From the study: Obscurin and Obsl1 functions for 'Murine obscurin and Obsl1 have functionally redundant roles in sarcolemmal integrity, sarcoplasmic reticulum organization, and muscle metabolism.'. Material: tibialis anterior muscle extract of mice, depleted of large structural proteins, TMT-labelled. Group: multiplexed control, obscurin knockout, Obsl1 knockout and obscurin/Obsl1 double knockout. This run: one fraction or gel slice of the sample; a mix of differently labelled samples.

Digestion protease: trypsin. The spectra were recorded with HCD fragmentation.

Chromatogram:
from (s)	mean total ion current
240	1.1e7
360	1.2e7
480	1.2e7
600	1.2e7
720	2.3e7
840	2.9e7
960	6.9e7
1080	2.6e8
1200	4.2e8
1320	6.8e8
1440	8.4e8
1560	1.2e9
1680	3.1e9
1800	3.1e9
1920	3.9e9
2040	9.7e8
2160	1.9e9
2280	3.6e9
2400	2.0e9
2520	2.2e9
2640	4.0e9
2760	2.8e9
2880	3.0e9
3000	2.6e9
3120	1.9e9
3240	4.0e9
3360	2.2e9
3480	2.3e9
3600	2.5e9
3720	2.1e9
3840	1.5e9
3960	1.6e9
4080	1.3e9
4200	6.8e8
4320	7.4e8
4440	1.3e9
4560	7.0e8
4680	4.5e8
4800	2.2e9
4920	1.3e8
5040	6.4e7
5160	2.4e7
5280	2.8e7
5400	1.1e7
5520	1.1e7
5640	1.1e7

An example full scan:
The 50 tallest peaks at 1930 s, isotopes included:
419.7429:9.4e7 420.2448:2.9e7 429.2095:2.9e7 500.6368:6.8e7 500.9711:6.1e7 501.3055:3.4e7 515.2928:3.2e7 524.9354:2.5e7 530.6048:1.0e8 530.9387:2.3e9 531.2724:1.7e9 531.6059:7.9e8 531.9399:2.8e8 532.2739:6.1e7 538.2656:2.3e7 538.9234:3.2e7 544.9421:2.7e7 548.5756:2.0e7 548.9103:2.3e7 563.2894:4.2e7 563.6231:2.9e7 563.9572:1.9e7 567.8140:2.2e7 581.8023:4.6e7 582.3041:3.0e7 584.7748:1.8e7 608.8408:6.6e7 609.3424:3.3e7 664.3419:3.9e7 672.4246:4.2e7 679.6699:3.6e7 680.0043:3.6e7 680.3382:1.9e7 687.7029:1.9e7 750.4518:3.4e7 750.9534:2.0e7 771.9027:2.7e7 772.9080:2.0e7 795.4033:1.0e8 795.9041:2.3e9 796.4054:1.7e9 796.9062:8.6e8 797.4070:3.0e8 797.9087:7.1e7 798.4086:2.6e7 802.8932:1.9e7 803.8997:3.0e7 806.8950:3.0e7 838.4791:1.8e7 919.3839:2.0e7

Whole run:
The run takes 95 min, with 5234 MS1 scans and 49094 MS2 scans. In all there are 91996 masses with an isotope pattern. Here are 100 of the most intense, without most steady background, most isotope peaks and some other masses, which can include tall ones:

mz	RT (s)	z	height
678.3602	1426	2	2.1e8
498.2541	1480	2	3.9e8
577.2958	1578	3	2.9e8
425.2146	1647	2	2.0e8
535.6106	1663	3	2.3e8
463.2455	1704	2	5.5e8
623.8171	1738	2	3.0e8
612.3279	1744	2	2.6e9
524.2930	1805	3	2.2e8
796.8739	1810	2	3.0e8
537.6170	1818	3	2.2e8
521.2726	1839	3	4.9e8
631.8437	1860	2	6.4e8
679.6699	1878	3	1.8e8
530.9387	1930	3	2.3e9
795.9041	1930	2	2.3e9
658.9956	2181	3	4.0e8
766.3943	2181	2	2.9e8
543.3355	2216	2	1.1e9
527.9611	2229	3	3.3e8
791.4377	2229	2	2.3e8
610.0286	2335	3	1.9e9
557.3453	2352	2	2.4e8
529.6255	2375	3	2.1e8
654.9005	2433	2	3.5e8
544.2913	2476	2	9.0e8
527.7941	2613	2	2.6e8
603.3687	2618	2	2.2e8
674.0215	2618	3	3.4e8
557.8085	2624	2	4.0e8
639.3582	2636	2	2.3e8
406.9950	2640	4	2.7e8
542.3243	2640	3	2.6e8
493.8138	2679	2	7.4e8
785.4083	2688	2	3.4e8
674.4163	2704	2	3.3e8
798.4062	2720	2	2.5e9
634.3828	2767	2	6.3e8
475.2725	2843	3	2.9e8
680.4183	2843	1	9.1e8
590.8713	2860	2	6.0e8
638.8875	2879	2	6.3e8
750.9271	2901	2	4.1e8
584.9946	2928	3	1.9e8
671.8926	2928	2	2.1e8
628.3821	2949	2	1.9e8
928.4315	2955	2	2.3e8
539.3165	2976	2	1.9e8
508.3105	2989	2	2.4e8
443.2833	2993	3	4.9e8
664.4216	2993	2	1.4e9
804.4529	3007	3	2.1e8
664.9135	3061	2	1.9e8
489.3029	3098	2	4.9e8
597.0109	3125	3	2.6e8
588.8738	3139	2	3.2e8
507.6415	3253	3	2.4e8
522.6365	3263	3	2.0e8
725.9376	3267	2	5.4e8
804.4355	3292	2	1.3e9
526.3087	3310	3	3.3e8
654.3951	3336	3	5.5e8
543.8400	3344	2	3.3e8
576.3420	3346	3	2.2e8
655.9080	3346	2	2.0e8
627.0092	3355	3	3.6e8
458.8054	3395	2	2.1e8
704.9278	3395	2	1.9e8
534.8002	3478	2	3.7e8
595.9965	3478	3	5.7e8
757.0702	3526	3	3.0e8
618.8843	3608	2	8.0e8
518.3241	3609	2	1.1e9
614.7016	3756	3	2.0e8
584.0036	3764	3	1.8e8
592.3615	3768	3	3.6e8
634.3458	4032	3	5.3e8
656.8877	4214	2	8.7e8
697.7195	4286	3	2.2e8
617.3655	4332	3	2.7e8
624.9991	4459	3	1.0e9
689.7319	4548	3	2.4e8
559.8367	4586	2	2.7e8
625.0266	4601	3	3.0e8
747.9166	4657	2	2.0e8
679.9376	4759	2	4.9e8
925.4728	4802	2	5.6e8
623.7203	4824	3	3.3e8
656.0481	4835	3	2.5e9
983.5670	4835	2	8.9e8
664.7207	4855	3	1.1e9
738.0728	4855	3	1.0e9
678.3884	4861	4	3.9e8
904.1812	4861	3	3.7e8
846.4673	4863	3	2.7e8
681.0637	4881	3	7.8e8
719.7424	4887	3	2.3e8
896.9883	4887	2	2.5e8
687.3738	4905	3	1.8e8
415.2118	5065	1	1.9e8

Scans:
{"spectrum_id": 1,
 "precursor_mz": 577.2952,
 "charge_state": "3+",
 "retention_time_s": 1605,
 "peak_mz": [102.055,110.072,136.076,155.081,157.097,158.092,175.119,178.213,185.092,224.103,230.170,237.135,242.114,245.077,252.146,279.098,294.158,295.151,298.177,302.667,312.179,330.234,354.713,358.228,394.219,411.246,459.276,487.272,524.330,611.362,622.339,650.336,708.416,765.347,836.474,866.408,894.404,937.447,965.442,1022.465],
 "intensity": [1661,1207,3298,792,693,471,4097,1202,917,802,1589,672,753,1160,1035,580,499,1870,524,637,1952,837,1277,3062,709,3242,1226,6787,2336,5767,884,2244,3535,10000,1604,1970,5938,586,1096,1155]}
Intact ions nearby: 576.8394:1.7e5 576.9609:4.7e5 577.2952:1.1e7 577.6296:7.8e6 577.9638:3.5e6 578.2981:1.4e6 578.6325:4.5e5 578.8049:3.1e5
Fragment ions: 175.119 [y1] | 312.179 [y2] | 411.246 [y3] | 524.330 [y4] | 611.362 [y5] | 708.416 [y6] | 354.713 [y6++] | 836.474 [y8] | 358.228 [b1] | 487.272 [b2] | 650.336 [b3] | 894.404 [b5] | 965.442 [b6] | 1022.465 [b7] | 158.092 [y1-NH3] | 295.151 [y2-NH3] | 394.219 [y3-NH3] | 330.234 [a1] | 459.276 [a2] | 622.339 [a3] | 866.408 [a5] | 937.447 [a6] | 155.081 [internal GP] | 157.097 [internal PS-CO] | 185.092 [internal PS] | 224.103 [internal GPS-H2O] | 237.135 [internal VH] | 242.114 [internal GPS] | 245.077 [internal DE] | 279.098 [internal YD] | 298.177 [internal PSI] | 102.055 [Imm-E] | 110.072 [Imm-H] | 136.076 [Imm-Y] | 230.170 [intact tag]
Leading candidate: (+229.16)-QEYDEAGPSIVHR
Assignment confidence: high

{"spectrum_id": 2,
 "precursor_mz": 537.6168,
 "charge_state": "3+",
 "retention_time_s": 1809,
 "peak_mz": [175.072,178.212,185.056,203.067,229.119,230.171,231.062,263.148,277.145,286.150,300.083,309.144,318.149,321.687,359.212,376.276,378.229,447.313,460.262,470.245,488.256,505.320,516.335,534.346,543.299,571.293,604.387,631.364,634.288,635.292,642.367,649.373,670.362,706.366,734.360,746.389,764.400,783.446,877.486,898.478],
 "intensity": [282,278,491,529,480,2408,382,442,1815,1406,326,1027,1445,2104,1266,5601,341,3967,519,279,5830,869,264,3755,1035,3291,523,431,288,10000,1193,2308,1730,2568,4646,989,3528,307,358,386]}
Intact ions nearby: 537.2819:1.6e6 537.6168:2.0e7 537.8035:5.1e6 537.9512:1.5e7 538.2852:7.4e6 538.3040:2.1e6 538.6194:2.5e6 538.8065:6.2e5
Fragment ions: 376.276 [y1] | 447.313 [y2] | 534.346 [y3] | 649.373 [y4] | 764.400 [y5] | 877.486 [y6] | 359.212 [b1] | 488.256 [b2] | 635.292 [b3] | 734.360 [b4] | 516.335 [y3-H2O] | 631.364 [y4-H2O] | 746.389 [y5-H2O] | 470.245 [b2-H2O] | 571.293 [b3-CH4SO] | 670.362 [b4-CH4SO] | 783.446 [b5-CH4SO] | 898.478 [b6-CH4SO] | 460.262 [a2] | 706.366 [a4] | 175.072 [internal DS-CO] | 185.056 [internal DS-H2O] | 203.067 [internal DS] | 229.119 [internal LD] | 231.062 [internal DD] | 230.171 [intact tag]
Leading candidate: (+229.16)-EEM(+15.99)VLDDSAK(+229.16)
Assignment confidence: high

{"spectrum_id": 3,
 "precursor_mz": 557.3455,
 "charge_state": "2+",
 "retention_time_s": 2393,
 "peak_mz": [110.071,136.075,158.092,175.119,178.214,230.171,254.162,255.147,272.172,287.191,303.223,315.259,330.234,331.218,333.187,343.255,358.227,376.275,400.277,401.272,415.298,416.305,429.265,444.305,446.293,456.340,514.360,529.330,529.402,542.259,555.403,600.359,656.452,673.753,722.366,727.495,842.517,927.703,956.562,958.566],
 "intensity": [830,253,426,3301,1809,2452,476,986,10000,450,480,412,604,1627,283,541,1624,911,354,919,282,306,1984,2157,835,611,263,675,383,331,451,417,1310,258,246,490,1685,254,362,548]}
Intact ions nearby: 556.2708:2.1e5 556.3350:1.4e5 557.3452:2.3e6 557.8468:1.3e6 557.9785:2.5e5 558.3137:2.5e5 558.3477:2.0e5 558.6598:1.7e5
Fragment ions: 175.119 [y1] | 272.172 [y2] | 331.218 [b1] | 444.305 [b2] | 656.452 [b4] | 727.495 [b5] | 842.517 [b6] | 158.092 [y1-NH3] | 254.162 [y2-H2O] | 255.147 [y2-NH3] | 303.223 [a1] | 416.305 [a2] | 230.171 [intact tag]
Leading candidate: (+229.16)-TLLVADPR
Assignment confidence: high

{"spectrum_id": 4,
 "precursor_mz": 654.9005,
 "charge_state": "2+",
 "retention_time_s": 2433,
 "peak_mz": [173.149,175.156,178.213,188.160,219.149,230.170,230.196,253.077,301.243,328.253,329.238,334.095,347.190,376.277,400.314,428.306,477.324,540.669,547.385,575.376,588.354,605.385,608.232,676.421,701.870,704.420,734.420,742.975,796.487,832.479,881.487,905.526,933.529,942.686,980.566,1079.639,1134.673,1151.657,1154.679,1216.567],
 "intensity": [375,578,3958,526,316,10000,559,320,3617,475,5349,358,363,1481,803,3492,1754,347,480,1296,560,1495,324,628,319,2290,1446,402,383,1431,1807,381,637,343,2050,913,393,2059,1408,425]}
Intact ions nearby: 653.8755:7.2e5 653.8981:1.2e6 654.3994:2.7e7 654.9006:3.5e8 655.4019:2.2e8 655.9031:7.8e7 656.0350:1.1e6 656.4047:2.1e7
Fragment ions: 376.277 [y1] | 477.324 [y2] | 605.385 [y3] | 734.420 [y4] | 881.487 [y5] | 980.566 [y6] | 329.238 [b1] | 428.306 [b2] | 575.376 [b3] | 704.420 [b4] | 832.479 [b5] | 933.529 [b6] | 588.354 [y3-NH3] | 301.243 [a1] | 400.314 [a2] | 547.385 [a3] | 676.421 [a4] | 905.526 [a6] | 230.170 [intact tag]
Leading candidate: (+229.16)-VVFEQTK(+229.16)
Assignment confidence: high

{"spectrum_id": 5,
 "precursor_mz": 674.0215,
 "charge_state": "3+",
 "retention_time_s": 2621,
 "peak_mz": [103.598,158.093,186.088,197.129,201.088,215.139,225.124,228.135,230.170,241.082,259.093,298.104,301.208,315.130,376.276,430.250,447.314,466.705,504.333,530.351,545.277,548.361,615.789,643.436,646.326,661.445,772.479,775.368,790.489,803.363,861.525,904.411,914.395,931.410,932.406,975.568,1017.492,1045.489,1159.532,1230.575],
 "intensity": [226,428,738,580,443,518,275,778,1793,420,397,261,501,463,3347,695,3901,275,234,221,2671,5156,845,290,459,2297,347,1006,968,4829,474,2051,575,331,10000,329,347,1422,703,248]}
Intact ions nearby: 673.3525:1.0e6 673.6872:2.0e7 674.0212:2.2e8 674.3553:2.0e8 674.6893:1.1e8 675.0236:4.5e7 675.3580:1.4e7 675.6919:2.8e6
Fragment ions: 376.276 [y1] | 447.314 [y2] | 548.361 [y3] | 661.445 [y4] | 790.489 [y5] | 861.525 [y6] | 975.568 [y7] | 301.208 [b1] | 430.250 [b2] | 545.277 [b3] | 803.363 [b5] | 932.406 [b6] | 1045.489 [b7] | 1159.532 [b8] | 1230.575 [b9] | 530.351 [y3-H2O] | 643.436 [y4-H2O] | 772.479 [y5-H2O] | 914.395 [b6-H2O] | 775.368 [a5] | 904.411 [a6] | 1017.492 [a7] | 158.093 [internal NA-CO] | 186.088 [internal NA] | 197.129 [internal LT-H2O] | 201.088 [internal AE] | 215.139 [internal LT] | 228.135 [internal IN] | 241.082 [internal EE-H2O] | 259.093 [internal EE] | 315.130 [internal NAE] | 230.170 [intact tag]
Leading candidate: (+229.16)-AEDEEEINAELTAK(+229.16)
Assignment confidence: high

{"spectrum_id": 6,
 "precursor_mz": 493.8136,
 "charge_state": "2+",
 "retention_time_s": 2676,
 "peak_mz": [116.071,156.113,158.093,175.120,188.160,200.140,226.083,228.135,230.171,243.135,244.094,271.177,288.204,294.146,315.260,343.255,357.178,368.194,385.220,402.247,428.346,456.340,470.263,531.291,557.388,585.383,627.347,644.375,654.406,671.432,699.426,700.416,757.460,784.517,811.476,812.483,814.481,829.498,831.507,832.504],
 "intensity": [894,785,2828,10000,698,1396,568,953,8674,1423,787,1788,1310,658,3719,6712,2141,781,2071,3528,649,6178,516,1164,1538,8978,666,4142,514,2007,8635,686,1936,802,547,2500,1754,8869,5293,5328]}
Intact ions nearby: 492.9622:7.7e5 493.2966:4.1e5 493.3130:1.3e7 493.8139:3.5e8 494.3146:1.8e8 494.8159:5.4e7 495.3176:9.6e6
Fragment ions: 175.120 [y1] | 288.204 [y2] | 531.291 [y5] | 644.375 [y6] | 343.255 [b1] | 456.340 [b2] | 699.426 [b5] | 158.093 [y1-NH3] | 271.177 [y2-NH3] | 385.220 [y3-H2O] | 627.347 [y6-NH3] | 315.260 [a1] | 428.346 [a2] | 671.432 [a5] | 244.094 [internal GAD] | 357.178 [internal IGAD] | 230.171 [intact tag]
Leading candidate: (+229.16)-IIGADLR
Assignment confidence: fairly high

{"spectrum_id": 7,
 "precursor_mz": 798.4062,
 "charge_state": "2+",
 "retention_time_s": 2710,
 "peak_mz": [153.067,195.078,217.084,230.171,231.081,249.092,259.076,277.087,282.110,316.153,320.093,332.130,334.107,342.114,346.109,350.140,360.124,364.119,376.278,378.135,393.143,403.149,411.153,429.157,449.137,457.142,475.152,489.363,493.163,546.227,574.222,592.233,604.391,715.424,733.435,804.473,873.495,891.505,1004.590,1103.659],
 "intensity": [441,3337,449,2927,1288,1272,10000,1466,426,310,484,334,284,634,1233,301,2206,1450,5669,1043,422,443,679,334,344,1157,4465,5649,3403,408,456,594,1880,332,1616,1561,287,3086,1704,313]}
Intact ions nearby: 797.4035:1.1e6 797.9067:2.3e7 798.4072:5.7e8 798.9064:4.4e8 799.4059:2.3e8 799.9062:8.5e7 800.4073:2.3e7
Fragment ions: 376.278 [y1] | 489.363 [y2] | 604.391 [y3] | 733.435 [y4] | 804.473 [y5] | 891.505 [y6] | 1004.590 [y7] | 1103.659 [y8] | 277.087 [b2] | 378.135 [b3] | 493.163 [b4] | 592.233 [b5] | 715.424 [y4-H2O] | 873.495 [y6-H2O] | 259.076 [b2-H2O] | 360.124 [b3-H2O] | 475.152 [b4-H2O] | 574.222 [b5-H2O] | 249.092 [a2] | 350.140 [a3] | 217.084 [internal TD] | 316.153 [internal TDV] | 346.109 [internal M(+15.99)TD-H2O] | 364.119 [internal M(+15.99)TD] | 403.149 [internal SAED] | 230.171 [intact tag]
Leading candidate: (+42.01)-SM(+15.99)TDVLSAEDIK(+229.16)
Assignment confidence: high

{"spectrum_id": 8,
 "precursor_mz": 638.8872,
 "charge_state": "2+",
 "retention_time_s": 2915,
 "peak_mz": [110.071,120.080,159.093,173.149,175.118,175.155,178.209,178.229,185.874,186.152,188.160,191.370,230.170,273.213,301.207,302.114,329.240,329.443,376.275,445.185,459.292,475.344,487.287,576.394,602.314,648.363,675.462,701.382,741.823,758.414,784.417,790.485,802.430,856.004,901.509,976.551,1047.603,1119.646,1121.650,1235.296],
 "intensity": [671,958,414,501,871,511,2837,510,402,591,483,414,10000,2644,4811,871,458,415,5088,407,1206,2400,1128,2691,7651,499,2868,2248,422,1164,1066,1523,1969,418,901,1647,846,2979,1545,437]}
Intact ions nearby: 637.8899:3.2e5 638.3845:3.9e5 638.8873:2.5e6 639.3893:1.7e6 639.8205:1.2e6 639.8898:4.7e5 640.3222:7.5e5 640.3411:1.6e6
Fragment ions: 376.275 [y1] | 475.344 [y2] | 576.394 [y3] | 675.462 [y4] | 790.485 [y5] | 301.207 [b1] | 487.287 [b2] | 602.314 [b3] | 701.382 [b4] | 802.430 [b5] | 784.417 [b5-H2O] | 273.213 [a1] | 459.292 [a2] | 302.114 [internal WD] | 159.093 [Imm-W] | 230.170 [intact tag]
Leading candidate: (+229.16)-AWDVTVK(+229.16)
Assignment confidence: high

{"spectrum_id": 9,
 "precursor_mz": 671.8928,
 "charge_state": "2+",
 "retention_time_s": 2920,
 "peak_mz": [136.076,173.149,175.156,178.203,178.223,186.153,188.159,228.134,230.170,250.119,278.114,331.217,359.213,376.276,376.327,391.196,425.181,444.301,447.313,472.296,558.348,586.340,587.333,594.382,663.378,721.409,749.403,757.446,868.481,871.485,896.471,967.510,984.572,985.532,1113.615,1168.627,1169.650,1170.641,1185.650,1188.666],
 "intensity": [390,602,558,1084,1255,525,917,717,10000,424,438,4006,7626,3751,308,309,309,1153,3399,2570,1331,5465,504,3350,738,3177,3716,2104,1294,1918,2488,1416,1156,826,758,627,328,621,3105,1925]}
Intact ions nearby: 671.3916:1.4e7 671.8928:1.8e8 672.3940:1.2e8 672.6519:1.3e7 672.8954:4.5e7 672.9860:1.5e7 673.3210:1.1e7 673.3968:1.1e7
Fragment ions: 376.276 [y1] | 447.313 [y2] | 594.382 [y3] | 757.446 [y4] | 871.485 [y5] | 984.572 [y6] | 359.213 [b1] | 472.296 [b2] | 586.340 [b3] | 749.403 [b4] | 896.471 [b5] | 967.510 [b6] | 331.217 [a1] | 444.301 [a2] | 558.348 [a3] | 721.409 [a4] | 868.481 [a5] | 663.378 [precursor-NH3++] | 228.134 [internal LN] | 250.119 [internal NY-CO] | 278.114 [internal NY] | 391.196 [internal LNY] | 425.181 [internal NYF] | 136.076 [Imm-Y] | 230.170 [intact tag]
Leading candidate: (+229.16)-ELNYFAK(+229.16)
Assignment confidence: high

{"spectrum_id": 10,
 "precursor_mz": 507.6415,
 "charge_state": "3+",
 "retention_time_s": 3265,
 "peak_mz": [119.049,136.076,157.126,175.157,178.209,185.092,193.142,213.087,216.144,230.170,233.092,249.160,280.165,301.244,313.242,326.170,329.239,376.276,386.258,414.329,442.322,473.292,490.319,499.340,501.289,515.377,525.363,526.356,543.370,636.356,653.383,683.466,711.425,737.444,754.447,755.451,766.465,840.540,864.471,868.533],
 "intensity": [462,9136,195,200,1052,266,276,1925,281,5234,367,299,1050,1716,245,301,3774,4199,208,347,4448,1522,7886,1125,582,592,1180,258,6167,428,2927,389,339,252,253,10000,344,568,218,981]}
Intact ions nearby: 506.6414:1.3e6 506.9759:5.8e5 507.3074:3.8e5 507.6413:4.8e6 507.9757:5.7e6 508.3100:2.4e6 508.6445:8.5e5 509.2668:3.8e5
Fragment ions: 376.276 [y1] | 490.319 [y2] | 653.383 [y3] | 766.465 [y4] | 329.239 [b1] | 442.322 [b2] | 543.370 [b3] | 755.451 [b5] | 868.533 [b6] | 473.292 [y2-NH3] | 636.356 [y3-NH3] | 864.471 [y5-NH3] | 525.363 [b3-H2O] | 737.444 [b5-H2O] | 301.244 [a1] | 414.329 [a2] | 515.377 [a3] | 840.540 [a6] | 185.092 [internal PD-CO] | 213.087 [internal PD] | 326.170 [internal PDL] | 136.076 [Imm-Y] | 230.170 [intact tag]
Leading candidate: (+229.16)-VLTPDLYNK(+229.16)
Assignment confidence: high

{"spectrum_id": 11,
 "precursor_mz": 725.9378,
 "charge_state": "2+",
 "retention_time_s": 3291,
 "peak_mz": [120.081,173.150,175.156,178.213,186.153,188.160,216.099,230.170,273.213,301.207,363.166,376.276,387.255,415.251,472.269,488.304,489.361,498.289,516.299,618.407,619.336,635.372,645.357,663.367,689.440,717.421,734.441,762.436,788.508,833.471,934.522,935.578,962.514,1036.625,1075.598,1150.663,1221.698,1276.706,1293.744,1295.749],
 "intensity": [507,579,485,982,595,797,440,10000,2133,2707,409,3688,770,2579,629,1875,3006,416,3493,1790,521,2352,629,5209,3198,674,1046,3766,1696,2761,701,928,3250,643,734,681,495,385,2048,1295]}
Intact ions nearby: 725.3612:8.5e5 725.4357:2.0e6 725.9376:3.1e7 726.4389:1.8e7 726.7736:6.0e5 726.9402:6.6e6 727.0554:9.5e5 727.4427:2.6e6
Fragment ions: 376.276 [y1] | 489.361 [y2] | 618.407 [y3] | 689.440 [y4] | 788.508 [y5] | 935.578 [y6] | 1036.625 [y7] | 1150.663 [y8] | 301.207 [b1] | 415.251 [b2] | 516.299 [b3] | 663.367 [b4] | 762.436 [b5] | 833.471 [b6] | 962.514 [b7] | 1075.598 [b8] | 498.289 [b3-H2O] | 645.357 [b4-H2O] | 273.213 [a1] | 387.255 [a2] | 488.304 [a3] | 635.372 [a4] | 734.441 [a5] | 934.522 [a7] | 717.421 [precursor-NH3++] | 216.099 [internal NT] | 363.166 [internal NTF] | 120.081 [Imm-F] | 230.170 [intact tag]
Leading candidate: (+229.16)-ANTFVAELK(+229.16)
Assignment confidence: high

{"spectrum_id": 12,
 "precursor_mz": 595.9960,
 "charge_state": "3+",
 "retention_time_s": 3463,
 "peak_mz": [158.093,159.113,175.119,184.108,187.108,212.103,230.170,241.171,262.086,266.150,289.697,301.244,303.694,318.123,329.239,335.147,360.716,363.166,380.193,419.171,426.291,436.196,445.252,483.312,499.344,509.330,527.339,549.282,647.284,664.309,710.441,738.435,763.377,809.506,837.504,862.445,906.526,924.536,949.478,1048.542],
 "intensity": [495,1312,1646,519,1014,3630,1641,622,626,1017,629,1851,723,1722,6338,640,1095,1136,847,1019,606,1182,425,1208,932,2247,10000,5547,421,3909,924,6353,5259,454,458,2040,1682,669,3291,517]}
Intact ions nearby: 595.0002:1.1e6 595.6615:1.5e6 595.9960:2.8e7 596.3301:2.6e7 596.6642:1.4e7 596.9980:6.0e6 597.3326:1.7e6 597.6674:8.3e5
Fragment ions: 175.119 [y1] | 335.147 [y2] | 436.196 [y3] | 549.282 [y4] | 664.309 [y5] | 763.377 [y6] | 862.445 [y7] | 949.478 [y8] | 1048.542 [y9] | 329.239 [b1] | 426.291 [b2] | 527.339 [b3] | 738.435 [b5] | 837.504 [b6] | 924.536 [b7] | 158.093 [y1-NH3] | 318.123 [y2-NH3] | 419.171 [y3-NH3] | 647.284 [y5-NH3] | 509.330 [b3-H2O] | 906.526 [b7-H2O] | 301.244 [a1] | 499.344 [a3] | 710.441 [a5] | 809.506 [a6] | 159.113 [internal VS-CO] | 184.108 [internal PN-CO] | 187.108 [internal VS] | 212.103 [internal PN] | 262.086 [internal TC(+57.02)] | 230.170 [intact tag]
Leading candidate: (+229.16)-VPTPNVSVVDLTC(+57.02)R
Assignment confidence: high

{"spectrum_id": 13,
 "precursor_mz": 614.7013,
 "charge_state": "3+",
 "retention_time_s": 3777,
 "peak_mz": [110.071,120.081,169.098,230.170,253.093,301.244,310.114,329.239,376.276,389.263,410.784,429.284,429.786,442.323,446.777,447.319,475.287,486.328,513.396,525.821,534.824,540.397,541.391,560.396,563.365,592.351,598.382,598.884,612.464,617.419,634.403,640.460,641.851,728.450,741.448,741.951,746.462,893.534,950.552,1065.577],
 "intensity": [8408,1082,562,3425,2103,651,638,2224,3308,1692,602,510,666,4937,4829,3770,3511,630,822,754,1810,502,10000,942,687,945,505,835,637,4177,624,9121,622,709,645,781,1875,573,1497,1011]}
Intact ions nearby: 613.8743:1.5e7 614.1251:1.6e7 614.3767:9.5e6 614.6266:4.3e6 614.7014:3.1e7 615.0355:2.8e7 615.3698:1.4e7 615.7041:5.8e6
Fragment ions: 376.276 [y1] | 560.396 [y3] | 617.419 [y4] | 746.462 [y5] | 893.534 [y6] | 950.552 [y7] | 1065.577 [y8] | 329.239 [b1] | 442.323 [b2] | 541.391 [b3] | 640.460 [b4] | 389.263 [b5++] | 446.777 [b6++] | 475.287 [b7++] | 641.851 [b10++] | 728.450 [y5-H2O] | 301.244 [a1] | 513.396 [a3] | 612.464 [a4] | 253.093 [internal HD] | 310.114 [internal HDG] | 110.071 [Imm-H] | 120.081 [Imm-F] | 230.170 [intact tag]
Leading candidate: (+229.16)-VLVVHDGFEGLAK(+229.16)
Assignment confidence: high

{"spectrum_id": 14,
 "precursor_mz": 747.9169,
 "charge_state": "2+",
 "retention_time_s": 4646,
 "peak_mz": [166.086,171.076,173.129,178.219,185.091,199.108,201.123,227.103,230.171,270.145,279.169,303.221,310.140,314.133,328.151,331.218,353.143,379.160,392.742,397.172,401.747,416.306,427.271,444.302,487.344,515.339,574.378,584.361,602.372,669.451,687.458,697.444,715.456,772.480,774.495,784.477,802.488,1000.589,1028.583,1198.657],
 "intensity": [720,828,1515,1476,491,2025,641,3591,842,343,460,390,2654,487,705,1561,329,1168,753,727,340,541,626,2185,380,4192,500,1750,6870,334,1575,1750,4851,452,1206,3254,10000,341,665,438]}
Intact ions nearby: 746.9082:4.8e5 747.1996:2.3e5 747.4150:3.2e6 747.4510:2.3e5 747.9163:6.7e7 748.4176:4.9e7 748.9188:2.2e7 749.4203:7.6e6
Fragment ions: 166.086 [y1] | 279.169 [y2] | 331.218 [b1] | 444.302 [b2] | 515.339 [b3] | 602.372 [b4] | 715.456 [b5] | 802.488 [b6] | 1028.583 [b8] | 584.361 [b4-H2O] | 697.444 [b5-H2O] | 784.477 [b6-H2O] | 1198.657 [b10-H2O] | 303.221 [a1] | 416.306 [a2] | 487.344 [a3] | 574.378 [a4] | 687.458 [a5] | 774.495 [a6] | 1000.589 [a8] | 173.129 [internal SL-CO] | 185.091 [internal SP] | 199.108 [internal PE-CO] | 201.123 [internal SL] | 227.103 [internal PE] | 310.140 [internal PET-H2O] | 314.133 [internal SPE] | 328.151 [internal PET] | 230.171 [intact tag]
Leading candidate: (+229.16)-TLASLSPETSLF
Assignment confidence: high

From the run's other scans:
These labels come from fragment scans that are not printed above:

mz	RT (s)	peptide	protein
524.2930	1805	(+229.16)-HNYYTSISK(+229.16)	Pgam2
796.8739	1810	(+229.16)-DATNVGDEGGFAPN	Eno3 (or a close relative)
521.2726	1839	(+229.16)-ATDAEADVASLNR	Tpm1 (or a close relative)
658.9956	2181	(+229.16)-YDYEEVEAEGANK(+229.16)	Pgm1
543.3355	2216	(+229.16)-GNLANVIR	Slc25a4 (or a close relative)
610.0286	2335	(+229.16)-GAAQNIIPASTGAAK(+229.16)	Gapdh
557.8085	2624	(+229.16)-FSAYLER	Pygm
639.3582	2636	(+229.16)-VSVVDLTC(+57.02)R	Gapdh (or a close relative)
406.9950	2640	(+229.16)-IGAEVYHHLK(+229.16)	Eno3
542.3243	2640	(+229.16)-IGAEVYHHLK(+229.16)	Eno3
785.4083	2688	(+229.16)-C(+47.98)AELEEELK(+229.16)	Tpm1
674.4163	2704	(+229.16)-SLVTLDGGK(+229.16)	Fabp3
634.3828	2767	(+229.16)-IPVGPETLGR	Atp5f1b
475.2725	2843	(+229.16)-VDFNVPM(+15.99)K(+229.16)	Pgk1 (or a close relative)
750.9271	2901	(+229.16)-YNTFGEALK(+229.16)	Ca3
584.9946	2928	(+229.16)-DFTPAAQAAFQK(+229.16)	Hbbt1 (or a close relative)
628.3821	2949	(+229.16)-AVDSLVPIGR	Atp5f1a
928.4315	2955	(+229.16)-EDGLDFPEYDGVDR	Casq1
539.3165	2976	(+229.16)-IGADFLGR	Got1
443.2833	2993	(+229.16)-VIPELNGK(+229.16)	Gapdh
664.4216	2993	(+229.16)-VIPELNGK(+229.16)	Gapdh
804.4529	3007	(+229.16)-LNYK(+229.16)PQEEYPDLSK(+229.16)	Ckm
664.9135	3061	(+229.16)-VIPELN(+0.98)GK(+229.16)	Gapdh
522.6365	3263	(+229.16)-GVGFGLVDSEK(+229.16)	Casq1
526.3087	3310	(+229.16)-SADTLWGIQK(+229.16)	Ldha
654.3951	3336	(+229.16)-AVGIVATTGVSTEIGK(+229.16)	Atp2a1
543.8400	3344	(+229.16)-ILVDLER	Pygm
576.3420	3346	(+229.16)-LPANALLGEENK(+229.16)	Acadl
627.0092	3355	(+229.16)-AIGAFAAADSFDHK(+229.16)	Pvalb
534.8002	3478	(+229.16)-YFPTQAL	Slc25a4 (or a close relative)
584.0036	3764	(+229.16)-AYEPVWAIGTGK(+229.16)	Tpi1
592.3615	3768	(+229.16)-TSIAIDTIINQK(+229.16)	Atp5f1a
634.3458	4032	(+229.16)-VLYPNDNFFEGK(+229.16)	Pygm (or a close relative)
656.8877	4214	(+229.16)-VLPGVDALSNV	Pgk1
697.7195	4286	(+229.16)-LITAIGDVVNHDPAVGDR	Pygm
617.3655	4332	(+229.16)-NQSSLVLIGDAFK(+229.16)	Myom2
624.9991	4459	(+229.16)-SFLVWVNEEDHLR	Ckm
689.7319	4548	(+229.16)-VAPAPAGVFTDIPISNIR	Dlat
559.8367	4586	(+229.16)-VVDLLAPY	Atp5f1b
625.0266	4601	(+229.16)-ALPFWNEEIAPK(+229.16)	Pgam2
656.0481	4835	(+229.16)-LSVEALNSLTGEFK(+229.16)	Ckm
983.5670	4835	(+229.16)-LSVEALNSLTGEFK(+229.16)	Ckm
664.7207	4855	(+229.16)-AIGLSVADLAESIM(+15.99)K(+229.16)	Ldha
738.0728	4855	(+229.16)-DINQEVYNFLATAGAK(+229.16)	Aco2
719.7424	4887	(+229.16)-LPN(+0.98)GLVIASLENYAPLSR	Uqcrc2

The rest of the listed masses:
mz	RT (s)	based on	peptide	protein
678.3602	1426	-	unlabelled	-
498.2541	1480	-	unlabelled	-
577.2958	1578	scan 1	(+229.16)-QEYDEAGPSIVHR	Acta1 (or a close relative)
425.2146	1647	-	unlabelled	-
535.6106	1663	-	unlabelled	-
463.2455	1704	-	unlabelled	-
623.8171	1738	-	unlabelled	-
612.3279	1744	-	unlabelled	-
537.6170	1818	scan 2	(+229.16)-EEM(+15.99)VLDDSAK(+229.16)	Atp2a1
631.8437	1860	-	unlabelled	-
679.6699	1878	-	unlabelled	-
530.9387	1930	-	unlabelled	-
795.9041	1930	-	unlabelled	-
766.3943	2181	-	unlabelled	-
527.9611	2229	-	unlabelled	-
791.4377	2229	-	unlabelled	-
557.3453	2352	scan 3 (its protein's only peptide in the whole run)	(+229.16)-TLLVADPR	Rps16 (rests on one peptide)
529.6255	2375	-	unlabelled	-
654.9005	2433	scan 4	(+229.16)-VVFEQTK(+229.16)	Tpi1
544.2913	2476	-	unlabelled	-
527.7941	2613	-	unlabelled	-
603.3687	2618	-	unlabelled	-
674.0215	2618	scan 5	(+229.16)-AEDEEEINAELTAK(+229.16)	Myh1 (or a close relative)
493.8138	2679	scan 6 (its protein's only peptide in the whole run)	(+229.16)-IIGADLR	Lcmt1 (rests on one peptide)
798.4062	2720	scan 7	(+42.01)-SM(+15.99)TDVLSAEDIK(+229.16)	Pvalb
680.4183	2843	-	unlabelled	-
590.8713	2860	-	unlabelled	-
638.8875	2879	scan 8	(+229.16)-AWDVTVK(+229.16)	Pygm
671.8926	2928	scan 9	(+229.16)-ELNYFAK(+229.16)	Pgk1
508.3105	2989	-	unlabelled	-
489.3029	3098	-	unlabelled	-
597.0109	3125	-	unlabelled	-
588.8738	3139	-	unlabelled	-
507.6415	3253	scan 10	(+229.16)-VLTPDLYNK(+229.16)	Ckm
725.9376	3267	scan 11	(+229.16)-ANTFVAELK(+229.16)	Mdh2
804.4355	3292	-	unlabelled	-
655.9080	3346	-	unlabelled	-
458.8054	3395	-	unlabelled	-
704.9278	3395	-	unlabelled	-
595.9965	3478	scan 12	(+229.16)-VPTPNVSVVDLTC(+57.02)R	Gapdh (or a close relative)
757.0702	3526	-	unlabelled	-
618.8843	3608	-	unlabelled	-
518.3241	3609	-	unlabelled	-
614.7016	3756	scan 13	(+229.16)-VLVVHDGFEGLAK(+229.16)	Pfkm
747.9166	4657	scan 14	(+229.16)-TLASLSPETSLF	Gpi
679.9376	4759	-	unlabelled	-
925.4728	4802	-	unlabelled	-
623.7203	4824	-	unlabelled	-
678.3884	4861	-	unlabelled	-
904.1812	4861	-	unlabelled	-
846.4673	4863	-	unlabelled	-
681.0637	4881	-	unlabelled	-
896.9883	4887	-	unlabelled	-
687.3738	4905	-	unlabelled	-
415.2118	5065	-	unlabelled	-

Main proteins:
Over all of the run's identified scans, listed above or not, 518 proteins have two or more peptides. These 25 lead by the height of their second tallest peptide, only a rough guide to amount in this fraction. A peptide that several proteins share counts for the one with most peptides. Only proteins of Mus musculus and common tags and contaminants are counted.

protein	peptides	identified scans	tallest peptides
Glyceraldehyde-3-phosphate dehydrogenase (Gapdh, P16858)	31	880	1.9e9 1.4e9 5.7e8
Creatine kinase M-type (Ckm, P07310)	25	403	2.5e9 1.0e9 2.4e8
Glycogen phosphorylase, muscle form (Pygm, Q9WUB3)	42	375	6.3e8 5.3e8 4.0e8
Carbonic anhydrase 3 (Ca3, P16015)	12	90	2.3e9 4.1e8 1.3e8
ADP/ATP translocase 1 (Slc25a4, P48962)	16	93	1.1e9 3.7e8 6.1e7
Parvalbumin alpha (Pvalb, P32848)	11	187	2.5e9 3.6e8 1.1e8
ATP synthase F(1) complex catalytic subunit beta, mitochondrial (Atp5f1b, P56480)	16	140	6.3e8 3.6e8 2.7e8
Tropomyosin alpha-1 chain (Tpm1, P58771)	4	55	4.9e8 3.4e8 3.5e6
L-lactate dehydrogenase A chain (Ldha, P06151)	14	71	1.1e9 3.3e8 2.7e7
Phosphoglycerate kinase 1 (Pgk1, P09411)	19	200	8.7e8 2.9e8 2.1e8
Beta-enolase (Eno3, P21550)	21	298	3.0e8 2.7e8 1.5e8
Sarcoplasmic/endoplasmic reticulum calcium ATPase 1 (Atp2a1, Q8R429)	26	507	5.5e8 2.2e8 1.6e8
Phosphoglycerate mutase 2 (Pgam2, O70250)	8	79	3.0e8 2.2e8 7.1e7
Calsequestrin-1 (Casq1, O09165)	20	176	2.3e8 2.0e8 5.6e7
ATP synthase F(1) complex subunit alpha, mitochondrial (Atp5f1a, Q03265)	15	76	3.6e8 1.9e8 1.7e8
Myosin-1 (Myh1, Q5SX40)	36	142	3.4e8 1.8e8 1.2e8
Triosephosphate isomerase (Tpi1, P17751)	11	76	3.5e8 1.8e8 6.2e7
Pyruvate kinase PKM (Pkm, P52480)	18	178	2.8e8 1.6e8 1.3e8
Myomesin 2 (Myom2, Q14BI5)	30	141	2.7e8 1.6e8 5.5e7
Beta-globin (Hbbt1, A8DUK2)	5	81	1.9e8 1.4e8 1.1e7
Long-chain specific acyl-CoA dehydrogenase, mitochondrial (Acadl, P51174)	7	27	2.2e8 1.4e8 2.5e7
Serine protease 1 (PRSS1, P00760, Bos taurus), a common contaminant	24	358	1.8e8 1.3e8 7.8e7
Cytochrome b-c1 complex subunit 2, mitochondrial (Uqcrc2, Q9DB77)	7	38	2.3e8 9.5e7 3.5e7
Fatty acid-binding protein, heart (Fabp3, P11404)	3	18	3.3e8 9.5e7 9.0e6
Cytochrome b-c1 complex subunit 1, mitochondrial (Uqcrc1, Q9CZ13)	7	17	9.9e7 9.3e7 1.4e7